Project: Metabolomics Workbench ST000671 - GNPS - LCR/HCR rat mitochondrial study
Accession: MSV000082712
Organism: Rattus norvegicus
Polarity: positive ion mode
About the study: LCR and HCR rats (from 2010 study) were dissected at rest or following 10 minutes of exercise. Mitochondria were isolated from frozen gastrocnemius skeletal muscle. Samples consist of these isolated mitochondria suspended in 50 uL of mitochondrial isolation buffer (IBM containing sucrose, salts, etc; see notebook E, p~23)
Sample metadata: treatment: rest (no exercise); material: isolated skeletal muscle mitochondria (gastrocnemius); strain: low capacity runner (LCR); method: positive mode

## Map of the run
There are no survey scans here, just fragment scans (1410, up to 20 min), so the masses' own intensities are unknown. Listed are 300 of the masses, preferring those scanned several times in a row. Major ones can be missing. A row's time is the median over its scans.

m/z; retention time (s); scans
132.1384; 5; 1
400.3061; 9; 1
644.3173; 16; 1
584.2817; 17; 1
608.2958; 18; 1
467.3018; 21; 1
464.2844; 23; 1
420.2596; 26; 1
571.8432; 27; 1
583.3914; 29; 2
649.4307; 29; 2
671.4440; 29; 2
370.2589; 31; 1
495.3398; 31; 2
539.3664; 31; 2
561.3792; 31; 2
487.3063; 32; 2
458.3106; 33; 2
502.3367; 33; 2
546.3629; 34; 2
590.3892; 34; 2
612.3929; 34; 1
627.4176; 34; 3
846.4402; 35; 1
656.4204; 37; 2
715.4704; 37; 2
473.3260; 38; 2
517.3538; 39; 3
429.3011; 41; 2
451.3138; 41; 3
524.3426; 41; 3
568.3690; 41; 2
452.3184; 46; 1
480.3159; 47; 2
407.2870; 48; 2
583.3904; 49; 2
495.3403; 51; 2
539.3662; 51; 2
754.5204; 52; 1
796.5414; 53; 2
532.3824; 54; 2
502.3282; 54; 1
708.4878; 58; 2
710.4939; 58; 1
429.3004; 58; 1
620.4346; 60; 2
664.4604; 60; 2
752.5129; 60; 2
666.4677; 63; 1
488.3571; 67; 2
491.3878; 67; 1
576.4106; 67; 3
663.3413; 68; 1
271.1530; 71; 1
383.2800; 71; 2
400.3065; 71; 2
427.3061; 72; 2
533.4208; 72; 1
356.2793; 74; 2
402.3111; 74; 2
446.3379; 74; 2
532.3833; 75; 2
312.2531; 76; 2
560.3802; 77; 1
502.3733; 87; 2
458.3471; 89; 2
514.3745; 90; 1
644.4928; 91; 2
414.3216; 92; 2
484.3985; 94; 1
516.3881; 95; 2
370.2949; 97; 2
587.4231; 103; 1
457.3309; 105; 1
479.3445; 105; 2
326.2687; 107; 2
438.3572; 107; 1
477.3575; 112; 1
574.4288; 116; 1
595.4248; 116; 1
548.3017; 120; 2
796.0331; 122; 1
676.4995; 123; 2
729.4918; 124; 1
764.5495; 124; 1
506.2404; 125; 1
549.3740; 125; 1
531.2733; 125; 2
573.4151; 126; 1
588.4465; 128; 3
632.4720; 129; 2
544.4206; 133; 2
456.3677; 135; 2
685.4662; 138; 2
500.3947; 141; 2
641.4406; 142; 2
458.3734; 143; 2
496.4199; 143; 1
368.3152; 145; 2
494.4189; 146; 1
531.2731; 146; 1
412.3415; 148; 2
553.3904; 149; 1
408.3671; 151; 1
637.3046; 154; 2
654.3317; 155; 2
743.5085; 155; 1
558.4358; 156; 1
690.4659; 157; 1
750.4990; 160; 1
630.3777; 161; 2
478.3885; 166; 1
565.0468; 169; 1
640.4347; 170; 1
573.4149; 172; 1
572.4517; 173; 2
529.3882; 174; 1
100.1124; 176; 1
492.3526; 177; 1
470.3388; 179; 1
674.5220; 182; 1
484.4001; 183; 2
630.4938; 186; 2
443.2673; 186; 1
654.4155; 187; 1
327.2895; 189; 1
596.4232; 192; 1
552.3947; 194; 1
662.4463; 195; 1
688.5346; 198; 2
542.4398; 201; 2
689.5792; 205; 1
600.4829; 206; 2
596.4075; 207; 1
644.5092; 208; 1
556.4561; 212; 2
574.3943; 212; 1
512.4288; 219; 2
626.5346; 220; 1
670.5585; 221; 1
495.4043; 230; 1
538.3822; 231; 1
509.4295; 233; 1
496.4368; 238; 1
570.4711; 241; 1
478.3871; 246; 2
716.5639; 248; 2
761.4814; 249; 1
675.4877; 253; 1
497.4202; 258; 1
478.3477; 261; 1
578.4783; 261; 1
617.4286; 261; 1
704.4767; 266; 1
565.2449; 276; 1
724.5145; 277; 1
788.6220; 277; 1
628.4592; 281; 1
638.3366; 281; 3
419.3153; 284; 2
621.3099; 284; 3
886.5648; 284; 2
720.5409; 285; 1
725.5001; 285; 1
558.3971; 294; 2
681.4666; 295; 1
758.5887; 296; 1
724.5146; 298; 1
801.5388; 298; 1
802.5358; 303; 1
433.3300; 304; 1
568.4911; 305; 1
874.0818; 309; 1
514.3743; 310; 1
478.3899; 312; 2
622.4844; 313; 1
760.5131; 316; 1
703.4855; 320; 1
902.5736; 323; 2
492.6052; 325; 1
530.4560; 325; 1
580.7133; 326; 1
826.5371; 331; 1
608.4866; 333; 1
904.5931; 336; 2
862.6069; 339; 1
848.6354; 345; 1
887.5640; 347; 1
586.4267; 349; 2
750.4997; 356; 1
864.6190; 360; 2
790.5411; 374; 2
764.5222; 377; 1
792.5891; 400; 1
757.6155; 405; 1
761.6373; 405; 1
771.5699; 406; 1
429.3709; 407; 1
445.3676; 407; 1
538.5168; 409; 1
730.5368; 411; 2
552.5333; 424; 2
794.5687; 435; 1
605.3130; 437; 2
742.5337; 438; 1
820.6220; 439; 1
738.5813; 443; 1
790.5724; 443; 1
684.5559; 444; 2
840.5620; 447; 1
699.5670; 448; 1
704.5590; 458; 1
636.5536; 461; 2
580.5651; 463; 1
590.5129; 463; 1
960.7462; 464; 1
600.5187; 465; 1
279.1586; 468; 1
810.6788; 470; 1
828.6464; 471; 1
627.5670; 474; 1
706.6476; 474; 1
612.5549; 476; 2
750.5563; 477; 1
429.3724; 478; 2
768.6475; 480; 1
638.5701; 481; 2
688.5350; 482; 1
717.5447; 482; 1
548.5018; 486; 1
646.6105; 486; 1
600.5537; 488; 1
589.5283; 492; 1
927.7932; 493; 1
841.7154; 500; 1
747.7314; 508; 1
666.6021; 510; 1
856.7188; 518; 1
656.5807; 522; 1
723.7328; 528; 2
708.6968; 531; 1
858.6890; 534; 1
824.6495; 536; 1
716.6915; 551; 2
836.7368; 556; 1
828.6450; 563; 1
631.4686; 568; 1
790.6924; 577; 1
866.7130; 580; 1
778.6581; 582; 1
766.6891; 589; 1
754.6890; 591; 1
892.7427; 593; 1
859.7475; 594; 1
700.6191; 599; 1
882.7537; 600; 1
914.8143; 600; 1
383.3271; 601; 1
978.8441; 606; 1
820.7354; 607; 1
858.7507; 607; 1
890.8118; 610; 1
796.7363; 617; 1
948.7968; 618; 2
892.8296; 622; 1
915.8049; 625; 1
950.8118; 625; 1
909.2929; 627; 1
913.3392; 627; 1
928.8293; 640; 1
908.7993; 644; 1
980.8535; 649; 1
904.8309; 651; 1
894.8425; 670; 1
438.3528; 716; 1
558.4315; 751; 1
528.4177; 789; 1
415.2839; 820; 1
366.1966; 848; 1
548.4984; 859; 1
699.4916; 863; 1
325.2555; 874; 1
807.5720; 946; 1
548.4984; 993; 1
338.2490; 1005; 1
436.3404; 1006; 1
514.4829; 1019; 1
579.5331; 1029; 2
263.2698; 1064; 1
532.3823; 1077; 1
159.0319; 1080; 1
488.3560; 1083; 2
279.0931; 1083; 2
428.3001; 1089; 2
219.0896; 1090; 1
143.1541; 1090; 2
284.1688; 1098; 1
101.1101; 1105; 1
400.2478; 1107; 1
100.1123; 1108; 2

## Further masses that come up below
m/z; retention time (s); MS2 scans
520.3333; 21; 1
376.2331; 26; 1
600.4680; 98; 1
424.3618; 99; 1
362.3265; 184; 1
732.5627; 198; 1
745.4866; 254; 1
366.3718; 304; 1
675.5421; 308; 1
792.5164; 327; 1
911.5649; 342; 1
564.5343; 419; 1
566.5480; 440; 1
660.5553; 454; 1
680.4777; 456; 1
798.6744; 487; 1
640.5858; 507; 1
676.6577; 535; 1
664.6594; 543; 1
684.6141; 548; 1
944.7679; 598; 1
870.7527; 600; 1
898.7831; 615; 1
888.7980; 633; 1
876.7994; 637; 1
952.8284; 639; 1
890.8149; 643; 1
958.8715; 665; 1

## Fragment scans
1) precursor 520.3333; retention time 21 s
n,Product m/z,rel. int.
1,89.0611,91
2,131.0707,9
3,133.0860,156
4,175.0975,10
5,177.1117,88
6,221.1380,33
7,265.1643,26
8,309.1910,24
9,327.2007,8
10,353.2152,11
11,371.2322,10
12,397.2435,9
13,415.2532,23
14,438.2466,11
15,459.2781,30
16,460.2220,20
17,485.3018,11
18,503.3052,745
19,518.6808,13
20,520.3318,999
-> [M+NH4]+ of C22H46O12, probably undecaethylene glycol, OCCOCCOCCOCCOCCOCCOCCOCCOCCOCCOCCO. Confidence 0.84. Class: Organooxygen compounds.
Annotated peaks:
  133.0860 C6H13O3+ (piece *CCOCCOCCO)
  177.1117 C8H17O4+ (piece *CCOCCOCCOCCO)
  221.1380 C10H21O5+ (piece *CCOCCOCCOCCOCCO)
  459.2781 C20H43O11+ (piece *OCCOCCOCCOCCOCCOCCOCCOCCOCCOCCO)
  503.3052 C22H47O12+ loss of NH3
  520.3318 precursor
Structure candidates for C22H46O12 [M+NH4]+, most likely first:
  undecaethylene glycol, OCCOCCOCCOCCOCCOCCOCCOCCOCCOCCOCCO 84%
  none of these 16%

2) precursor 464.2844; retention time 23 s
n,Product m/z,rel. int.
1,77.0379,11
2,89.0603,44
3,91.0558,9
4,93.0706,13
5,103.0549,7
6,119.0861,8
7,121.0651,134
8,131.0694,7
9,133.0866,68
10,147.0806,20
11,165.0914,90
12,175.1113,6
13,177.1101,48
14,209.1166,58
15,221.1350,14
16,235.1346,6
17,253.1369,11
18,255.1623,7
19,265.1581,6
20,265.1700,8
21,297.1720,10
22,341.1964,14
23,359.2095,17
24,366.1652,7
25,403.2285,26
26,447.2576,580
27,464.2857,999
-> [M+NH4]+ of C22H38O9, probably OCCOCCOCCOCCOCCOCCOCCOCCOc1ccccc1. Confidence 0.73.
Annotated peaks:
  89.0603 C4H9O2+ (piece *CCOCCO)
  121.0651 C8H9O+ (piece *CCOc1ccccc1)
  133.0866 C6H13O3+ (piece *CCOCCOCCO)
  165.0914 C10H13O2+ (piece *CCOCCOc1ccccc1)
  209.1166 C12H17O3+ (piece *CCOCCOCCOc1ccccc1)
  447.2576 C22H39O9+ loss of NH3
  464.2857 precursor
Structure candidates for C22H38O9 [M+NH4]+, most likely first:
  OCCOCCOCCOCCOCCOCCOCCOCCOc1ccccc1 73%
  none of these 27%

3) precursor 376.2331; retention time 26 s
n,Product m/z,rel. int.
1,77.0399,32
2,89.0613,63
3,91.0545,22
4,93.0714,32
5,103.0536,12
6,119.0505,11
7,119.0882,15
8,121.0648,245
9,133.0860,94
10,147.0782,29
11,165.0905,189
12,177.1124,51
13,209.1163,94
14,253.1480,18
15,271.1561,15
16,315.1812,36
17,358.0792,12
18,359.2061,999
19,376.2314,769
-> [M+NH4]+ of C18H30O7, probably OCCOCCOCCOCCOCCOCCOc1ccccc1. Confidence 0.74. Class: Phenol ethers.
Annotated peaks:
  121.0648 C8H9O+ (piece *CCOc1ccccc1)
  133.0860 C6H13O3+ (piece *CCOCCOCCO)
  165.0905 C10H13O2+ (piece *CCOCCOc1ccccc1)
  177.1124 C8H17O4+ (piece *CCOCCOCCOCCO)
  359.2061 C18H31O7+ loss of NH3
  376.2314 precursor
Structure candidates for C18H30O7 [M+NH4]+, most likely first:
  OCCOCCOCCOCCOCCOCCOc1ccccc1 74%
  none of these 26%

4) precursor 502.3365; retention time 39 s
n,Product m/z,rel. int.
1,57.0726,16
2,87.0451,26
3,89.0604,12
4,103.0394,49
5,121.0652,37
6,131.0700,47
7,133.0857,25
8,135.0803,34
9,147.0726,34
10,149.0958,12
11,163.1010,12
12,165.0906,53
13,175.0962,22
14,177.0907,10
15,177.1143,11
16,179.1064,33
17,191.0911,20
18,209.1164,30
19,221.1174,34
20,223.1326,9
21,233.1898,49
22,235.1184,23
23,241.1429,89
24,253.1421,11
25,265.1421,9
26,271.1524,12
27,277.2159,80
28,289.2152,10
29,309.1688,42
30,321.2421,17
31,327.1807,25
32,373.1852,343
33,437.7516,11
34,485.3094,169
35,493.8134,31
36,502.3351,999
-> Tentatively CC(C)(C)CC(C)(C)c1ccc(OCCOCCOCCOCCOCCOCC(=O)O)cc1 (C26H44O8, [M+NH4]+). Confidence 0.56. Class: Benzene and substituted derivatives.
Annotated peaks:
  87.0451 C4H7O2+
  103.0394 C4H7O3+
  121.0652 C8H9O+
  131.0700 C6H11O3+
  133.0857 C6H13O3+
  135.0803 C9H11O+
  165.0906 C10H13O2+
  175.0962 C8H15O4+
  179.1064 C11H15O2+
  191.0911 C8H15O5+
  209.1164 C12H17O3+
  221.1174 C13H17O3+
  233.1898 C16H25O+
  235.1184 C10H19O6+
  241.1429 C13H21O4+
  277.2159 C18H29O2+
  321.2421 C20H33O3+
  327.1807 C17H27O6+
  373.1852 C18H29O8+
  485.3094 C26H45O8+ loss of NH3
  502.3351 precursor
Structure candidates for C26H44O8 [M+NH4]+, most likely first:
  CC(C)(C)CC(C)(C)c1ccc(OCCOCCOCCOCCOCCOCC(=O)O)cc1 56%
  CCCCCCCCc1ccc(OCCOCCOCCOCCOCCOCC(=O)O)cc1 9%
  CCCCCC(C)(C)c1ccc(OCCOCCOCCOCCOCCOCC(=O)O)cc1 8%
  none of these 27%

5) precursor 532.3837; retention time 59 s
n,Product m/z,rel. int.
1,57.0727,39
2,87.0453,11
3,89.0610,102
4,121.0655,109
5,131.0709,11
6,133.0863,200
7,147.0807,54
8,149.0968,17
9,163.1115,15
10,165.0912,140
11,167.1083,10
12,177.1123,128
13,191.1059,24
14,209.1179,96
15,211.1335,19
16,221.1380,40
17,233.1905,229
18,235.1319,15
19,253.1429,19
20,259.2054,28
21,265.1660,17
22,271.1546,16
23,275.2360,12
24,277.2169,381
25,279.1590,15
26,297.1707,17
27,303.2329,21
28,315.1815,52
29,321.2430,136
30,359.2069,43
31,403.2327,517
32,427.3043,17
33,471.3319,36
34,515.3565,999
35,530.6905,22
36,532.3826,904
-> [M+NH4]+ of C28H50O8, probably CC(C)(C)CC(C)(C)c1ccc(OCCOCCOCCOCCOCCOCCOCCO)cc1. Confidence 0.74. Class: Benzene and substituted derivatives.
Annotated peaks:
  121.0655 C8H9O+
  147.0807 C10H11O+
  165.0912 C10H13O2+
  209.1179 C12H17O3+
  233.1905 C16H25O+ (piece *CCOc1ccc(C(C)(C)CC(C)(C)C)cc1)
  277.2169 C18H29O2+ (piece *CCOCCOc1ccc(C(C)(C)CC(C)(C)C)cc1)
  315.1815 C16H27O6+
  359.2069 C18H31O7+
  403.2327 C20H35O8+ (piece *c1ccc(OCCOCCOCCOCCOCCOCCOCCO)cc1)
  515.3565 C28H51O8+ loss of NH3
  532.3826 precursor
Structure candidates for C28H50O8 [M+NH4]+, most likely first:
  CC(C)(C)CC(C)(C)c1ccc(OCCOCCOCCOCCOCCOCCOCCO)cc1 74%
  CCCCCC(C)(C)c1ccc(OCCOCCOCCOCCOCCOCCOCCO)cc1 4%
  none of these 22%

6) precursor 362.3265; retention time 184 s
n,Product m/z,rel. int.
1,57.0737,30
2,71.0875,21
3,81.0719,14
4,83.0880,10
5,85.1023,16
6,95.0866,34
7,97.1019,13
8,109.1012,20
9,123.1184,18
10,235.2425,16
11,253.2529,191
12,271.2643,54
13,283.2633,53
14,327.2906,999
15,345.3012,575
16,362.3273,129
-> Likely the lipid MG 17:0 (C20H40O4, [M+NH4]+). Confidence 0.83.
Annotated peaks:
  253.2529 C17H33O+
  271.2643 C17H35O2+ loss of C3H9NO2
  283.2633 C18H35O2+
  327.2906 C20H39O3+ loss of H2O + NH3
  345.3012 C20H41O4+ loss of NH3
  362.3273 precursor

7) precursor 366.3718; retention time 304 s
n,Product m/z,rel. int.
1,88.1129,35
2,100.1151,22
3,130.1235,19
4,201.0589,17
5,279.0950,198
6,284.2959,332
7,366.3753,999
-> Tentatively N-cyclohexyloctadecanamide, CCCCCCCCCCCCCCCCCC(=O)NC1CCCCC1 or a related isomer (C24H47NO, [M+H]+). Confidence 0.51.
Annotated peaks:
  88.1129 C5H14N+
  130.1235 C7H16NO+
  284.2959 C18H38NO+ loss of C6H10
  366.3753 precursor

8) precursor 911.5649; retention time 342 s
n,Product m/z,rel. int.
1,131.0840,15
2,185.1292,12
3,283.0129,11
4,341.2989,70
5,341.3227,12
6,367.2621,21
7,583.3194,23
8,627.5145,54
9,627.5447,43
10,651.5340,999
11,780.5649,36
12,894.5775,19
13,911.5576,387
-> Likely the lipid PI 40:6 (C49H83O13P, [M+H]+). Confidence 0.86.

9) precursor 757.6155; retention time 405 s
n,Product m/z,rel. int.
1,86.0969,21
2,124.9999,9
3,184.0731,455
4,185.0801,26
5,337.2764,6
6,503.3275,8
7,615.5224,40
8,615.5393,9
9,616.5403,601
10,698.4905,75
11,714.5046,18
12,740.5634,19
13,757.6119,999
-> [M+H]+ of SM 38:2;O2, C43H85N2O6P (rule-based lipid annotation).
Annotated peaks:
  184.0731 C5H15NO4P+
  616.5403 C36H75NO4P+

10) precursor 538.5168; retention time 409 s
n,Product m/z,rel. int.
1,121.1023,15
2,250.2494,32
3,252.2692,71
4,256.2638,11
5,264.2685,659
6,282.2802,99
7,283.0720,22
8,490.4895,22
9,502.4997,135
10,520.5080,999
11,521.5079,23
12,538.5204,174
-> The fragments point to ceramide: Cer 18:1;O2/16:0, C34H67NO3, [M+H]+. Double-bond positions are not determined.
Annotated peaks:
  252.2692 C17H34N+
  264.2685 C18H34N+
  282.2802 C18H36NO+
  502.4997 C34H64NO+ loss of 2 H2O
  520.5080 C34H66NO2+ loss of H2O
  538.5204 precursor

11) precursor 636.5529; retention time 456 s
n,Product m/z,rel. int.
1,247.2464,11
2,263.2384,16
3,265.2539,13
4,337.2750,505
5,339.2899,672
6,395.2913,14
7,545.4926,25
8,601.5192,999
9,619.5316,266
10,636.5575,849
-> [M+NH4]+ of DG 18:1_18:2, C39H70O5 (rule-based lipid annotation). Chain lengths come from the fragments; sn-positions and double-bond positions are open.
Annotated peaks:
  337.2750 C21H37O3+
  339.2899 C21H39O3+
  601.5192 C39H69O4+ loss of H2O + NH3
  619.5316 C39H71O5+ loss of NH3
  636.5575 precursor

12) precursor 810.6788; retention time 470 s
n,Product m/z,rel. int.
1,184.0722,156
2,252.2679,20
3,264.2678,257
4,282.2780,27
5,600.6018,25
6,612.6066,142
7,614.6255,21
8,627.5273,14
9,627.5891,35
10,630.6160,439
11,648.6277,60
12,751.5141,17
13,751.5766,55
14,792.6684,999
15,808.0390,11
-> Tentatively the lipid HexCer 42:2;O2 (C48H91NO8, [M+H]+). Confidence 0.55.
Annotated peaks:
  264.2678 C18H34N+
  612.6066 C42H78NO+
  630.6160 C42H80NO2+
  648.6277 C42H82NO3+
  792.6684 C48H90NO7+ loss of H2O

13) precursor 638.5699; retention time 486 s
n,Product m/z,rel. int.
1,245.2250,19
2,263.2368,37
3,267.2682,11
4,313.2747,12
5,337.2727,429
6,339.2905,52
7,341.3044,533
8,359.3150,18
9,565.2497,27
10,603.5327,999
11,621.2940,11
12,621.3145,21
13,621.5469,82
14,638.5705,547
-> Lipid: DG 18:0_18:2 (C39H72O5, [M+NH4]+). Chain lengths come from the fragments; sn-positions and double-bond positions are open.
Annotated peaks:
  337.2727 C21H37O3+
  339.2905 C21H39O3+
  341.3044 C21H41O3+
  603.5327 C39H71O4+ loss of H2O + NH3
  621.5469 C39H73O5+ loss of NH3
  638.5705 precursor

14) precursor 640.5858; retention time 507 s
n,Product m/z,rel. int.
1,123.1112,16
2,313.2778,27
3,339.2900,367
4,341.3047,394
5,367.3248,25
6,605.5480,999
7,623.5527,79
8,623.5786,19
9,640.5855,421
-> Fragments are those of a diacylglycerol. Mass fits DG 18:0_18:1, C39H74O5, as [M+NH4]+. Chain lengths come from the fragments; sn-positions and double-bond positions are open.
Annotated peaks:
  339.2900 C21H39O3+
  341.3047 C21H41O3+
  605.5480 C39H73O4+ loss of H2O + NH3
  640.5855 precursor

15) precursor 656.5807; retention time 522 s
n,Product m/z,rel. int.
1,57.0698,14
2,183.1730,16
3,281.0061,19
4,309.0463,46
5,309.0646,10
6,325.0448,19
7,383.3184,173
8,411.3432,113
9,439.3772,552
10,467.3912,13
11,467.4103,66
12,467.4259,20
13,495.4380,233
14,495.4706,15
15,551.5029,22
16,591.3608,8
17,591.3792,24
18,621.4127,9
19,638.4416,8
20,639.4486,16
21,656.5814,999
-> triacylglycerol; TG 36:0; C39H74O6; [M+NH4]+. Only the total of carbons and double bonds is known.
Annotated peaks:
  383.3184 C23H43O4+
  439.3772 C27H51O4+
  467.4103 C29H55O4+
  495.4380 C31H59O4+
  656.5814 precursor

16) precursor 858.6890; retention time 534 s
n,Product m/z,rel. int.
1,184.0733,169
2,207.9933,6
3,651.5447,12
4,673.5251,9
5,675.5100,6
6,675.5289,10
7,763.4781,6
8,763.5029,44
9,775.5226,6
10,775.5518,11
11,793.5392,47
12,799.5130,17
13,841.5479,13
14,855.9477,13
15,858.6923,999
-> [M+H]+ of PC 41:1, C49H96NO8P (rule-based lipid annotation).
Annotated peaks:
  184.0733 C5H15NO4P+
  651.5447 C40H76O4P+
  675.5289 C38H76O7P+
  858.6923 precursor

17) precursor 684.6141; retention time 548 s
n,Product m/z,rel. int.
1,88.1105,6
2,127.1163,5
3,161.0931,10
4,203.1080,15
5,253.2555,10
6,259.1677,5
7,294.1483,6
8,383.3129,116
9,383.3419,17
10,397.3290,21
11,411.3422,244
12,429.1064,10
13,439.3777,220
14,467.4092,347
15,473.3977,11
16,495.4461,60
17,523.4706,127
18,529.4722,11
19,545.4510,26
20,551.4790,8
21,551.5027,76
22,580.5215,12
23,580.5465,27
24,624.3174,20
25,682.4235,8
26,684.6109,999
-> triacylglycerol; TG 38:0; C41H78O6; [M+NH4]+.
Annotated peaks:
  203.1080 C13H15O2+
  383.3129 C23H43O4+
  397.3290 C24H45O4+
  439.3777 C27H51O4+
  467.4092 C29H55O4+
  523.4706 C33H63O4+
  551.5027 C35H67O4+
  580.5465 C40H70NO+
  684.6109 precursor

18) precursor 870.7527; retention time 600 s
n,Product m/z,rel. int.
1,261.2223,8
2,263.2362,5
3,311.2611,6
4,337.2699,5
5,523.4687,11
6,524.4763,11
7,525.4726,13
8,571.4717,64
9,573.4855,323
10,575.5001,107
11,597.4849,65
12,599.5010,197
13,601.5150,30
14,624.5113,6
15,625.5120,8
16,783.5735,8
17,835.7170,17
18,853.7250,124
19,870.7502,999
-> Lipid: TG 52:5 (C55H96O6, [M+NH4]+). Sum composition; the individual chains are not resolved.
Annotated peaks:
  571.4717 C37H63O4+
  573.4855 C37H65O4+
  575.5001 C37H67O4+
  597.4849 C39H65O4+
  599.5010 C39H67O4+
  601.5150 C39H69O4+
  835.7170 C55H95O5+ loss of H2O + NH3
  853.7250 C55H97O6+ loss of NH3
  870.7502 precursor

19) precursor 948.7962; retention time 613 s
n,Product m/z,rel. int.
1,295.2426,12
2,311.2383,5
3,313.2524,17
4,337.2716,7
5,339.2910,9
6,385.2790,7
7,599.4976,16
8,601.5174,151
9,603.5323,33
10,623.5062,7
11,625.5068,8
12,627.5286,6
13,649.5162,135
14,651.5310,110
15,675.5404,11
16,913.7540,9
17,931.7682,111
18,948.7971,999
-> triacylglycerol; TG 58:8; C61H102O6; [M+NH4]+.
Annotated peaks:
  295.2426 C22H31+
  313.2524 C22H33O+
  337.2716 C21H37O3+
  339.2910 C21H39O3+
  601.5174 C39H69O4+
  603.5323 C39H71O4+
  623.5062 C41H67O4+
  649.5162 C43H69O4+
  651.5310 C43H71O4+
  931.7682 C61H103O6+ loss of NH3
  948.7971 precursor

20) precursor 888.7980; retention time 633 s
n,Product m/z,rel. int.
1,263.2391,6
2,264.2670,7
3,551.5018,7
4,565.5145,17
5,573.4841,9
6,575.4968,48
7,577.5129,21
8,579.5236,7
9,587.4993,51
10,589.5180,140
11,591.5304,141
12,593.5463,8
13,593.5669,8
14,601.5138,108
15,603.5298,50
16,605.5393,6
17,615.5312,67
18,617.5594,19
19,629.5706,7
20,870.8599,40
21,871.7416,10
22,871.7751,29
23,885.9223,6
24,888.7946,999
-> [M+NH4]+ of TG 53:3, C56H102O6 (rule-based lipid annotation). Sum composition; the individual chains are not resolved.
Annotated peaks:
  264.2670 C18H34N+
  551.5018 C35H67O4+
  565.5145 C36H69O4+
  573.4841 C37H65O4+
  587.4993 C38H67O4+
  589.5180 C38H69O4+
  591.5304 C38H71O4+
  593.5463 C38H73O4+
  603.5298 C39H71O4+
  615.5312 C40H71O4+
  629.5706 C38H77O6+
  871.7751 C56H103O6+ loss of NH3
  888.7946 precursor

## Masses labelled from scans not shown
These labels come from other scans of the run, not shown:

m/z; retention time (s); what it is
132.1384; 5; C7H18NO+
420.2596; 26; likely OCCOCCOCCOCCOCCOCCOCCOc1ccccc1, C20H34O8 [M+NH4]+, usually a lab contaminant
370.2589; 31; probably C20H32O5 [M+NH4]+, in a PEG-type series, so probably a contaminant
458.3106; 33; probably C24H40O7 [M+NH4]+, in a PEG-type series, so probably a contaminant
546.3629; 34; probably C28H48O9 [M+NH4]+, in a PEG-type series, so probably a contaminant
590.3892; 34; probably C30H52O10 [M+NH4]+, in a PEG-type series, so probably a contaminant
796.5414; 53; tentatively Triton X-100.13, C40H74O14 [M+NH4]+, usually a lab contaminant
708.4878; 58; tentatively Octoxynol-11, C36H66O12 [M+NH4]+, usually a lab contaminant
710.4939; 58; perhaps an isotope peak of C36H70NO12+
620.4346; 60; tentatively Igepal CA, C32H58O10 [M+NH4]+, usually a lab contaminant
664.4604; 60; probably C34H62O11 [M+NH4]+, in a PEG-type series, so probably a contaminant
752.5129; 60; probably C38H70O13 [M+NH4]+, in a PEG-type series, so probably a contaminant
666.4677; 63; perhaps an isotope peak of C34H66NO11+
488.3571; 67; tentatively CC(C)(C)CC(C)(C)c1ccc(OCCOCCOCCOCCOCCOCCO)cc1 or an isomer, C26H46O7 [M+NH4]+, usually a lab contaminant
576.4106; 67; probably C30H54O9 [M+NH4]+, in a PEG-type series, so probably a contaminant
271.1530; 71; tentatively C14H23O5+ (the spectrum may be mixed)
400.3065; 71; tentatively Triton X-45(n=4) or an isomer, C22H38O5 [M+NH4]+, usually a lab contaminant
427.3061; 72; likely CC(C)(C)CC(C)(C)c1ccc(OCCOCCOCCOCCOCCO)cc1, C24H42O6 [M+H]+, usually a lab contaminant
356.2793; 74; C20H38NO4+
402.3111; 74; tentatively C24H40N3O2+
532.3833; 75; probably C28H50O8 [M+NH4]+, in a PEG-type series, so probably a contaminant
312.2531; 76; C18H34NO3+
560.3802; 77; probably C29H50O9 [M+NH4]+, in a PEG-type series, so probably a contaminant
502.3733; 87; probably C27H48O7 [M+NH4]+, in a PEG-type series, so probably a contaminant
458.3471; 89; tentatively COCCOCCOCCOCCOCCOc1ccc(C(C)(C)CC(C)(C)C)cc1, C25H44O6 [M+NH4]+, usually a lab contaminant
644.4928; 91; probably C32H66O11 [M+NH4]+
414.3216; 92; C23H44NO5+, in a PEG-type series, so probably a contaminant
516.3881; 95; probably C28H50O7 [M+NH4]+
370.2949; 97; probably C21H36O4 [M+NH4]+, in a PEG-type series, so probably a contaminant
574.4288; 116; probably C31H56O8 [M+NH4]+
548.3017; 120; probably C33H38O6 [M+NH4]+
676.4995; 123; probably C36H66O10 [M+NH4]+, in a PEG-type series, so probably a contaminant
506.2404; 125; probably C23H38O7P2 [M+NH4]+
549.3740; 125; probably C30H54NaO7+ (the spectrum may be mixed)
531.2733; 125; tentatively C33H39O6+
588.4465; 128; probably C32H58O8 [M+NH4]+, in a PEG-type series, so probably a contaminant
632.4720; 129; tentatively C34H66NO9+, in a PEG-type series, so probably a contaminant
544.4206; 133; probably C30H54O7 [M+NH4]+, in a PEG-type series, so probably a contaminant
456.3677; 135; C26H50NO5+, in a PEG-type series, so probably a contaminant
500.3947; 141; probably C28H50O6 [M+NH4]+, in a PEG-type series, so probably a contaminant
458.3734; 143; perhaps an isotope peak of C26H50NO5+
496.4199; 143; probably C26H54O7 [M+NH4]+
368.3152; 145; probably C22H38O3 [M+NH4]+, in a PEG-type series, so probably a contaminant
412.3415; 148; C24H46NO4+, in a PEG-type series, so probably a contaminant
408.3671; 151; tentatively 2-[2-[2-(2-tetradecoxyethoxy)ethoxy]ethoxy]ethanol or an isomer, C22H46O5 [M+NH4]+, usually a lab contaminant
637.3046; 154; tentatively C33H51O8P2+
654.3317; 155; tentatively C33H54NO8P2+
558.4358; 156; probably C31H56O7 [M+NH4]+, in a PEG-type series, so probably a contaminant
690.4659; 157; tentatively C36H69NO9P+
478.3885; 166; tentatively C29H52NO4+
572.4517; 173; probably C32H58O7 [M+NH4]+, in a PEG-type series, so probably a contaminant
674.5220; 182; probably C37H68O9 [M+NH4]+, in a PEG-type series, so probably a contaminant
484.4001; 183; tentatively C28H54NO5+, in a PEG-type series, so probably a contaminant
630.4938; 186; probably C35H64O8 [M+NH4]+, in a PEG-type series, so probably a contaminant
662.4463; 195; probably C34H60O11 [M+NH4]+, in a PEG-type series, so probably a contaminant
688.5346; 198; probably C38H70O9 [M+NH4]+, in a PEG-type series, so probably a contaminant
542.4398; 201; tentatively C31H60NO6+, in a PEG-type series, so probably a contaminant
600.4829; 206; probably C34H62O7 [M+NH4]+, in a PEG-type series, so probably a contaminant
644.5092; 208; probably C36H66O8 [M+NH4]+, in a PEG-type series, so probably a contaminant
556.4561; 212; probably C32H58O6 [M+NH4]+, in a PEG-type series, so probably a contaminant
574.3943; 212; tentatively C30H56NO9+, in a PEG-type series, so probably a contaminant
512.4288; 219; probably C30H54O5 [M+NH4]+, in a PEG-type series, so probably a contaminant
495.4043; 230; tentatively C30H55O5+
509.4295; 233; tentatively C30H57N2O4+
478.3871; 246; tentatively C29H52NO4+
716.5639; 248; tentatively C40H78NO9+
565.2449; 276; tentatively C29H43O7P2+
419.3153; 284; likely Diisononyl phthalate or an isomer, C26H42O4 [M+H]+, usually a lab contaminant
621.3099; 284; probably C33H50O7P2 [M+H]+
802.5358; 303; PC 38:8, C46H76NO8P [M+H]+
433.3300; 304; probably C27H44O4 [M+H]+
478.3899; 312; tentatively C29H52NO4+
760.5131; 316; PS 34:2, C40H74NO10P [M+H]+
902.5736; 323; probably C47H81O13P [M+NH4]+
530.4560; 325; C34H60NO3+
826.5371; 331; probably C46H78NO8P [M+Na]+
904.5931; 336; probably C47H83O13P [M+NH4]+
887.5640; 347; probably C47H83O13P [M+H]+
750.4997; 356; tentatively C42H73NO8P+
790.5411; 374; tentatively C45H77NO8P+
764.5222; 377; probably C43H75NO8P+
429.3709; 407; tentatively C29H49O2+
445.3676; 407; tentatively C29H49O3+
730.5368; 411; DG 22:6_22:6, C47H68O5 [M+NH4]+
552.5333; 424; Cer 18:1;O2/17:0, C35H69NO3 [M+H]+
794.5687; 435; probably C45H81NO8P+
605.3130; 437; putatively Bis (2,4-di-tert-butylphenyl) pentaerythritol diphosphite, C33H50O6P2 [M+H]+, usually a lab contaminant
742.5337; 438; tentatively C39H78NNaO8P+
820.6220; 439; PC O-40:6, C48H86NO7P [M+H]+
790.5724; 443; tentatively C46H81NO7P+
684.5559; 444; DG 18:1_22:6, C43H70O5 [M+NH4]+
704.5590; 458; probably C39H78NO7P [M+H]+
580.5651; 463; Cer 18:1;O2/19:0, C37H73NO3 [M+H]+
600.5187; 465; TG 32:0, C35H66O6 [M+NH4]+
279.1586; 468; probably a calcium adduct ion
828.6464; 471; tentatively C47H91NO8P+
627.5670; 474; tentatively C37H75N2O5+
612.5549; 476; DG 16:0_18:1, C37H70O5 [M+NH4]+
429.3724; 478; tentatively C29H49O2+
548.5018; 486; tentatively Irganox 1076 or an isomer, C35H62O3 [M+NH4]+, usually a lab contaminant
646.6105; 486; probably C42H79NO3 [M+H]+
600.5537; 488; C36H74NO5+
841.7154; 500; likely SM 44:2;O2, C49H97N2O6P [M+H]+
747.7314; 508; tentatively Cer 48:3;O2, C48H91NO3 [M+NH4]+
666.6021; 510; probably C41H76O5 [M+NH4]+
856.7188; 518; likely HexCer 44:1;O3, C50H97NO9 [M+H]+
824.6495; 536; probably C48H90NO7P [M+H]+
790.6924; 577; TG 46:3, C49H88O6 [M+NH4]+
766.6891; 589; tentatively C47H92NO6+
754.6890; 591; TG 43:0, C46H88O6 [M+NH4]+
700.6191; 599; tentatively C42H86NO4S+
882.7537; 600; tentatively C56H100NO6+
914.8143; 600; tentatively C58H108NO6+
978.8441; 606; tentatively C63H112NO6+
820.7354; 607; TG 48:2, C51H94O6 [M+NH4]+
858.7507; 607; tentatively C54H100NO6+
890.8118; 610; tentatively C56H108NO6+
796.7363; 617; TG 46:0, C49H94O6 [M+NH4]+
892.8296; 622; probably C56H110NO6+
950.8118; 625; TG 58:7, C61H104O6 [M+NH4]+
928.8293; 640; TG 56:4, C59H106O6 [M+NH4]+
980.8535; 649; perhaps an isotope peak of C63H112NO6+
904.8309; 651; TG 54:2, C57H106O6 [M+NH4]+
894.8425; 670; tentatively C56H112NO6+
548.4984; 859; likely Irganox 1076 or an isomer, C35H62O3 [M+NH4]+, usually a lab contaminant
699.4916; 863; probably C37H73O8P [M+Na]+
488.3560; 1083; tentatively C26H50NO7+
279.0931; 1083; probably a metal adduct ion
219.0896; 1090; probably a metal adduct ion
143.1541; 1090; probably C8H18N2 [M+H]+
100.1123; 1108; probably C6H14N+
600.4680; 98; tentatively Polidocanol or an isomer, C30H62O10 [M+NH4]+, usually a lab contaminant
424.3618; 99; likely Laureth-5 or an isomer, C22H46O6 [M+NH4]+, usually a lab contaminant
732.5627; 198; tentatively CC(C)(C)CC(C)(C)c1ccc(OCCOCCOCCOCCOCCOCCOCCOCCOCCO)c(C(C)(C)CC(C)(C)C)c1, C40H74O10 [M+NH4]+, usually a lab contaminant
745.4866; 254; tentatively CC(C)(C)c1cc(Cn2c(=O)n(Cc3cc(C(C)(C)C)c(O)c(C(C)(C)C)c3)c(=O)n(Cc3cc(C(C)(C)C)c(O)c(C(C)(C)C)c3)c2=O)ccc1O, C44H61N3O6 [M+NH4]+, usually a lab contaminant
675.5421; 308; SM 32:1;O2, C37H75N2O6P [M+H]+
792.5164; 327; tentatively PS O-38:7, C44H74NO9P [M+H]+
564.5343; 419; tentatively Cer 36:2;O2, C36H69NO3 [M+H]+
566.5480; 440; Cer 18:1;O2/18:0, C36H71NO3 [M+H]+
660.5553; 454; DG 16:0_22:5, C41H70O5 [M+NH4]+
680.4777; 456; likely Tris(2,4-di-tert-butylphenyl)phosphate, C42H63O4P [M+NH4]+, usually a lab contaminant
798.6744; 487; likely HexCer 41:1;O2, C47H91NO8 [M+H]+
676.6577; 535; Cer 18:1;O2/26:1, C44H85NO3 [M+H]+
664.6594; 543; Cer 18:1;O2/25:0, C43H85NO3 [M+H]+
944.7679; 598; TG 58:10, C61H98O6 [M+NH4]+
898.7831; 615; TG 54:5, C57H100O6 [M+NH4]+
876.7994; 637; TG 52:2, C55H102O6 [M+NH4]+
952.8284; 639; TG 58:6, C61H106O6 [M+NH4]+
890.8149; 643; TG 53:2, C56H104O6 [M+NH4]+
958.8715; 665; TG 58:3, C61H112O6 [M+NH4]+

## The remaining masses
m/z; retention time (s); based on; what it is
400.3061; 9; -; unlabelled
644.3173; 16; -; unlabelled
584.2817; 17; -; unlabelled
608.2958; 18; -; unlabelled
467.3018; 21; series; likely an ethoxylated polymer, in a series 44.026 Da apart in neutral mass
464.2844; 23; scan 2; likely OCCOCCOCCOCCOCCOCCOCCOCCOc1ccccc1, C22H38O9 [M+NH4]+, usually a lab contaminant
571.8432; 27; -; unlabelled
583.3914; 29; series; likely an ethoxylated polymer, in a series 44.026 Da apart in neutral mass
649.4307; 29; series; likely an ethoxylated polymer, in a series 44.026 Da apart in neutral mass
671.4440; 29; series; likely an ethoxylated polymer, in a series 44.026 Da apart in neutral mass
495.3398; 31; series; likely an ethoxylated polymer, in a series 44.026 Da apart in neutral mass
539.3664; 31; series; likely an ethoxylated polymer, in a series 44.026 Da apart in neutral mass
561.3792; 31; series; likely an ethoxylated polymer, in a series 44.026 Da apart in neutral mass
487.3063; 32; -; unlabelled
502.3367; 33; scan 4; tentatively CC(C)(C)CC(C)(C)c1ccc(OCCOCCOCCOCCOCCOCC(=O)O)cc1, C26H44O8 [M+NH4]+, usually a lab contaminant
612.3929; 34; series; likely an ethoxylated polymer, in a series 44.026 Da apart in neutral mass
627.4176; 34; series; likely an ethoxylated polymer, in a series 44.026 Da apart in neutral mass
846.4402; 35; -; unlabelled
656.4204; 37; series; likely an ethoxylated polymer, in a series 44.026 Da apart in neutral mass
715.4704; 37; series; likely an ethoxylated polymer, in a series 44.026 Da apart in neutral mass
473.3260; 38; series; likely an ethoxylated polymer, in a series 44.026 Da apart in neutral mass
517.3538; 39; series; likely an ethoxylated polymer, in a series 44.026 Da apart in neutral mass
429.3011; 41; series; likely an ethoxylated polymer, in a series 44.026 Da apart in neutral mass
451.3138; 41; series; likely an ethoxylated polymer, in a series 44.026 Da apart in neutral mass
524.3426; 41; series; likely an ethoxylated polymer, in a series 44.026 Da apart in neutral mass
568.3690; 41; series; likely an ethoxylated polymer, in a series 44.026 Da apart in neutral mass
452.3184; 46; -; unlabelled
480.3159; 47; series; likely an ethoxylated polymer, in a series 44.026 Da apart in neutral mass
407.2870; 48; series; likely an ethoxylated polymer, in a series 44.026 Da apart in neutral mass
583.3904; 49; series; likely an ethoxylated polymer, in a series 44.026 Da apart in neutral mass
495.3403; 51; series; likely an ethoxylated polymer, in a series 44.026 Da apart in neutral mass
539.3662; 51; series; likely an ethoxylated polymer, in a series 44.026 Da apart in neutral mass
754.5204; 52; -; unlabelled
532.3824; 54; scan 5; likely CC(C)(C)CC(C)(C)c1ccc(OCCOCCOCCOCCOCCOCCOCCO)cc1, C28H50O8 [M+NH4]+, usually a lab contaminant
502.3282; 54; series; likely an ethoxylated polymer, in a series 44.026 Da apart in neutral mass
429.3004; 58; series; likely an ethoxylated polymer, in a series 44.026 Da apart in neutral mass
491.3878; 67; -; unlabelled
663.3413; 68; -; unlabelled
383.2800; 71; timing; probably [M+H]+ of the molecule that gives 400.3065 (tentatively Triton X-45(n=4) or an isomer), usually a lab contaminant
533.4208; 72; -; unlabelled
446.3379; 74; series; likely an ethoxylated polymer, in a series 44.026 Da apart in neutral mass
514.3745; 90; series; likely an ethoxylated polymer, in a series 44.026 Da apart in neutral mass
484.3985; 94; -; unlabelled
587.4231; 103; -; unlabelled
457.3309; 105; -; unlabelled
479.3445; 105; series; likely an ethoxylated polymer, in a series 44.026 Da apart in neutral mass
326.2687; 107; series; likely an ethoxylated polymer, in a series 44.026 Da apart in neutral mass
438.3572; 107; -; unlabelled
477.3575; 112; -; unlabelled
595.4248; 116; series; likely an ethoxylated polymer, in a series 44.026 Da apart in neutral mass
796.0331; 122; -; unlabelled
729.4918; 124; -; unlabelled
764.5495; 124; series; likely an ethoxylated polymer, in a series 44.026 Da apart in neutral mass
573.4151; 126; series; likely an ethoxylated polymer, in a series 44.026 Da apart in neutral mass
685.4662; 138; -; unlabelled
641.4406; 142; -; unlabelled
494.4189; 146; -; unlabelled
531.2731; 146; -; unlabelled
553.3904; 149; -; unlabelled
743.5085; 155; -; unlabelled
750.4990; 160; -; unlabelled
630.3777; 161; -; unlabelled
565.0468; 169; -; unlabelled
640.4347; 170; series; likely an ethoxylated polymer, in a series 44.026 Da apart in neutral mass
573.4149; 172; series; likely an ethoxylated polymer, in a series 44.026 Da apart in neutral mass
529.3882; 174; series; likely an ethoxylated polymer, in a series 44.026 Da apart in neutral mass
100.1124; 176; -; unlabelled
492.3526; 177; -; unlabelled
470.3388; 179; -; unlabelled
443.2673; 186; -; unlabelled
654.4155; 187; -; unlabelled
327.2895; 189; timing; probably [M+H-H2O]+ of the molecule that gives 362.3265 (likely MG 17:0)
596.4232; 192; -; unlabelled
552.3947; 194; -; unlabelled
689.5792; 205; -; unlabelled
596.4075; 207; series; likely an ethoxylated polymer, in a series 44.026 Da apart in neutral mass
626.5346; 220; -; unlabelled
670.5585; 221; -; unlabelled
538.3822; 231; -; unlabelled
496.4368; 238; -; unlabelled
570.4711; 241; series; likely an ethoxylated polymer, in a series 44.026 Da apart in neutral mass
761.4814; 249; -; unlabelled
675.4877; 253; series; likely an ethoxylated polymer, in a series 44.026 Da apart in neutral mass
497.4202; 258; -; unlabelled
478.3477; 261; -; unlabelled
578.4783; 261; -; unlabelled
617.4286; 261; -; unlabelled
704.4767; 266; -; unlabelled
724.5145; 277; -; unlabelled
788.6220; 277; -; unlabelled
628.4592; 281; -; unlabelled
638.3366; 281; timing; probably [M+NH4]+ of the molecule that gives 621.3099 (C33H50O7P2)
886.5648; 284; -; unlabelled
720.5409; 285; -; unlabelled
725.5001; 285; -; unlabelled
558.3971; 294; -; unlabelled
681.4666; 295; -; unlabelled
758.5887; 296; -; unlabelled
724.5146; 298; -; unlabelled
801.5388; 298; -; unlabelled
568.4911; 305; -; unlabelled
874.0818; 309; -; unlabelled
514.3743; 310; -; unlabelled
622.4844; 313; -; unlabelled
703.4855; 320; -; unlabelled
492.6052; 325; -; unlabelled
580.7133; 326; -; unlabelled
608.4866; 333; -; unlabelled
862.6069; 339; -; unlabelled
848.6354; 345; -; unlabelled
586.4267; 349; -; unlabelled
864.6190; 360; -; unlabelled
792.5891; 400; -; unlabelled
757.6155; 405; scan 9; SM 38:2;O2, C43H85N2O6P [M+H]+
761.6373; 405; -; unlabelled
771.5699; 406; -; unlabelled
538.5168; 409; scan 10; Cer 18:1;O2/16:0, C34H67NO3 [M+H]+
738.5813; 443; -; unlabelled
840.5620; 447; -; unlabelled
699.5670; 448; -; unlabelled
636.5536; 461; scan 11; DG 18:1_18:2, C39H70O5 [M+NH4]+
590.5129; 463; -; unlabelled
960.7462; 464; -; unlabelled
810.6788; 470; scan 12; tentatively HexCer 42:2;O2, C48H91NO8 [M+H]+
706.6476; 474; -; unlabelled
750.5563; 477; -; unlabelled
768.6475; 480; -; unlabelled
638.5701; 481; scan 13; DG 18:0_18:2, C39H72O5 [M+NH4]+
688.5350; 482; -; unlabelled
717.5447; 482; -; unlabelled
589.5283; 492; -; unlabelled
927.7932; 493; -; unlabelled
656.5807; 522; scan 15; TG 36:0, C39H74O6 [M+NH4]+
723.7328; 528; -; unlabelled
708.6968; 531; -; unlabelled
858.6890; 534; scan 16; PC 41:1, C49H96NO8P [M+H]+
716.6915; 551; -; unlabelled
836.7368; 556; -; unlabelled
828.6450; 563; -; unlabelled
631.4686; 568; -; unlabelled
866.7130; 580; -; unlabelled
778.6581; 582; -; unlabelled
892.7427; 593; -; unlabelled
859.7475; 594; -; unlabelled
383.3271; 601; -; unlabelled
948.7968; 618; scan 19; TG 58:8, C61H102O6 [M+NH4]+
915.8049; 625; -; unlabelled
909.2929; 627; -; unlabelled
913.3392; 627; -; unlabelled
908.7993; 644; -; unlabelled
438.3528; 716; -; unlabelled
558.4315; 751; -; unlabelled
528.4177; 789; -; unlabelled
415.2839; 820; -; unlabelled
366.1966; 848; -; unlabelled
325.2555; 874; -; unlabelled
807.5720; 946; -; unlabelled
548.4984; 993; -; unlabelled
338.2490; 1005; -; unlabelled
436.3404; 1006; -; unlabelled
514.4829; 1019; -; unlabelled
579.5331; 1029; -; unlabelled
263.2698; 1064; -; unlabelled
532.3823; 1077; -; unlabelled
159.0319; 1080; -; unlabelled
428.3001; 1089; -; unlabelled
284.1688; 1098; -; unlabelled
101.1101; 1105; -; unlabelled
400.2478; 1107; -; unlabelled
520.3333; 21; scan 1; likely undecaethylene glycol, C22H46O12 [M+NH4]+, usually a lab contaminant
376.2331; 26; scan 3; likely OCCOCCOCCOCCOCCOCCOc1ccccc1, C18H30O7 [M+NH4]+, usually a lab contaminant
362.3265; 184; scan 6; likely MG 17:0, C20H40O4 [M+NH4]+
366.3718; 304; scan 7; tentatively N-cyclohexyloctadecanamide or an isomer, C24H47NO [M+H]+, usually a lab contaminant
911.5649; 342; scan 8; likely PI 40:6, C49H83O13P [M+H]+
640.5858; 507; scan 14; DG 18:0_18:1, C39H74O5 [M+NH4]+
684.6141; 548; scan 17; TG 38:0, C41H78O6 [M+NH4]+
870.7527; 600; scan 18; TG 52:5, C55H96O6 [M+NH4]+
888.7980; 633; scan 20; TG 53:3, C56H102O6 [M+NH4]+

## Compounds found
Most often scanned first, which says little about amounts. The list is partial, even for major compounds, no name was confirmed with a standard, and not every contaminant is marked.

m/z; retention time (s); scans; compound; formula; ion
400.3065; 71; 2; tentatively Triton X-45(n=4) or an isomer, usually a lab contaminant; C22H38O5; [M+NH4]+
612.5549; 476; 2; DG 16:0_18:1; C37H70O5; [M+NH4]+
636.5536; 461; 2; DG 18:1_18:2; C39H70O5; [M+NH4]+
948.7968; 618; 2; TG 58:8; C61H102O6; [M+NH4]+
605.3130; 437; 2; putatively Bis (2,4-di-tert-butylphenyl) pentaerythritol diphosphite, usually a lab contaminant; C33H50O6P2; [M+H]+
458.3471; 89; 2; tentatively COCCOCCOCCOCCOCCOc1ccc(C(C)(C)CC(C)(C)C)cc1, usually a lab contaminant; C25H44O6; [M+NH4]+
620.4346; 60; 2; tentatively Igepal CA, usually a lab contaminant; C32H58O10; [M+NH4]+
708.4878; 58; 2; tentatively Octoxynol-11, usually a lab contaminant; C36H66O12; [M+NH4]+
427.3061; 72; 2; likely CC(C)(C)CC(C)(C)c1ccc(OCCOCCOCCOCCOCCO)cc1, usually a lab contaminant; C24H42O6; [M+H]+
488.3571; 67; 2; tentatively CC(C)(C)CC(C)(C)c1ccc(OCCOCCOCCOCCOCCOCCO)cc1 or an isomer, usually a lab contaminant; C26H46O7; [M+NH4]+
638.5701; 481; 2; DG 18:0_18:2; C39H72O5; [M+NH4]+
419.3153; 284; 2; likely Diisononyl phthalate or an isomer, usually a lab contaminant; C26H42O4; [M+H]+
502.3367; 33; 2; tentatively CC(C)(C)CC(C)(C)c1ccc(OCCOCCOCCOCCOCCOCC(=O)O)cc1, usually a lab contaminant; C26H44O8; [M+NH4]+
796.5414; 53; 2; tentatively Triton X-100.13, usually a lab contaminant; C40H74O14; [M+NH4]+
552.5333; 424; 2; Cer 18:1;O2/17:0; C35H69NO3; [M+H]+
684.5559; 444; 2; DG 18:1_22:6; C43H70O5; [M+NH4]+
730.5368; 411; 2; DG 22:6_22:6; C47H68O5; [M+NH4]+
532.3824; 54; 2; likely CC(C)(C)CC(C)(C)c1ccc(OCCOCCOCCOCCOCCOCCOCCO)cc1, usually a lab contaminant; C28H50O8; [M+NH4]+
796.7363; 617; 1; TG 46:0; C49H94O6; [M+NH4]+
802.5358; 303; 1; PC 38:8; C46H76NO8P; [M+H]+
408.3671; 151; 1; tentatively 2-[2-[2-(2-tetradecoxyethoxy)ethoxy]ethoxy]ethanol or an isomer, usually a lab contaminant; C22H46O5; [M+NH4]+
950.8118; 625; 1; TG 58:7; C61H104O6; [M+NH4]+
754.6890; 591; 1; TG 43:0; C46H88O6; [M+NH4]+
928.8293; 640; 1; TG 56:4; C59H106O6; [M+NH4]+
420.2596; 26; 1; likely OCCOCCOCCOCCOCCOCCOCCOc1ccccc1, usually a lab contaminant; C20H34O8; [M+NH4]+
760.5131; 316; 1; PS 34:2; C40H74NO10P; [M+H]+
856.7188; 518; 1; likely HexCer 44:1;O3; C50H97NO9; [M+H]+
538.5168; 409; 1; Cer 18:1;O2/16:0; C34H67NO3; [M+H]+
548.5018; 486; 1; tentatively Irganox 1076 or an isomer, usually a lab contaminant; C35H62O3; [M+NH4]+
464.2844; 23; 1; likely OCCOCCOCCOCCOCCOCCOCCOCCOc1ccccc1, usually a lab contaminant; C22H38O9; [M+NH4]+
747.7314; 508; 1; tentatively Cer 48:3;O2; C48H91NO3; [M+NH4]+
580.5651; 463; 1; Cer 18:1;O2/19:0; C37H73NO3; [M+H]+
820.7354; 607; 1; TG 48:2; C51H94O6; [M+NH4]+
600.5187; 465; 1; TG 32:0; C35H66O6; [M+NH4]+
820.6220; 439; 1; PC O-40:6; C48H86NO7P; [M+H]+
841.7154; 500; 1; likely SM 44:2;O2; C49H97N2O6P; [M+H]+
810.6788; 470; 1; tentatively HexCer 42:2;O2; C48H91NO8; [M+H]+
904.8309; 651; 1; TG 54:2; C57H106O6; [M+NH4]+
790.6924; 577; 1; TG 46:3; C49H88O6; [M+NH4]+
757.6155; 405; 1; SM 38:2;O2; C43H85N2O6P; [M+H]+
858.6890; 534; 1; PC 41:1; C49H96NO8P; [M+H]+
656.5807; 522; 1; TG 36:0; C39H74O6; [M+NH4]+
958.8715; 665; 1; TG 58:3; C61H112O6; [M+NH4]+
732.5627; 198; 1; tentatively CC(C)(C)CC(C)(C)c1ccc(OCCOCCOCCOCCOCCOCCOCCOCCOCCO)c(C(C)(C)CC(C)(C)C)c1, usually a lab contaminant; C40H74O10; [M+NH4]+
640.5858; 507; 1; DG 18:0_18:1; C39H74O5; [M+NH4]+
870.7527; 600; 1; TG 52:5; C55H96O6; [M+NH4]+
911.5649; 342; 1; likely PI 40:6; C49H83O13P; [M+H]+
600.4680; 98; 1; tentatively Polidocanol or an isomer, usually a lab contaminant; C30H62O10; [M+NH4]+
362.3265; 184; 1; likely MG 17:0; C20H40O4; [M+NH4]+
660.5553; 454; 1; DG 16:0_22:5; C41H70O5; [M+NH4]+
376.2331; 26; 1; likely OCCOCCOCCOCCOCCOCCOc1ccccc1, usually a lab contaminant; C18H30O7; [M+NH4]+
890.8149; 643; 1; TG 53:2; C56H104O6; [M+NH4]+
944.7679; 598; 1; TG 58:10; C61H98O6; [M+NH4]+
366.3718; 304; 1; tentatively N-cyclohexyloctadecanamide or an isomer, usually a lab contaminant; C24H47NO; [M+H]+
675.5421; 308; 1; SM 32:1;O2; C37H75N2O6P; [M+H]+
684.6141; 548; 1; TG 38:0; C41H78O6; [M+NH4]+
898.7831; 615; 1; TG 54:5; C57H100O6; [M+NH4]+
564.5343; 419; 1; tentatively Cer 36:2;O2; C36H69NO3; [M+H]+
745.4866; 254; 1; tentatively CC(C)(C)c1cc(Cn2c(=O)n(Cc3cc(C(C)(C)C)c(O)c(C(C)(C)C)c3)c(=O)n(Cc3cc(C(C)(C)C)c(O)c(C(C)(C)C)c3)c2=O)ccc1O, usually a lab contaminant; C44H61N3O6; [M+NH4]+
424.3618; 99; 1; likely Laureth-5 or an isomer, usually a lab contaminant; C22H46O6; [M+NH4]+
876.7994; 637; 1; TG 52:2; C55H102O6; [M+NH4]+
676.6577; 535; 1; Cer 18:1;O2/26:1; C44H85NO3; [M+H]+
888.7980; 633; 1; TG 53:3; C56H102O6; [M+NH4]+
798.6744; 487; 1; likely HexCer 41:1;O2; C47H91NO8; [M+H]+
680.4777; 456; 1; likely Tris(2,4-di-tert-butylphenyl)phosphate, usually a lab contaminant; C42H63O4P; [M+NH4]+
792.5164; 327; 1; tentatively PS O-38:7; C44H74NO9P; [M+H]+
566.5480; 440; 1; Cer 18:1;O2/18:0; C36H71NO3; [M+H]+
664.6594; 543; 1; Cer 18:1;O2/25:0; C43H85NO3; [M+H]+
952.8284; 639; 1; TG 58:6; C61H106O6; [M+NH4]+
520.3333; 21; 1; likely undecaethylene glycol, usually a lab contaminant; C22H46O12; [M+NH4]+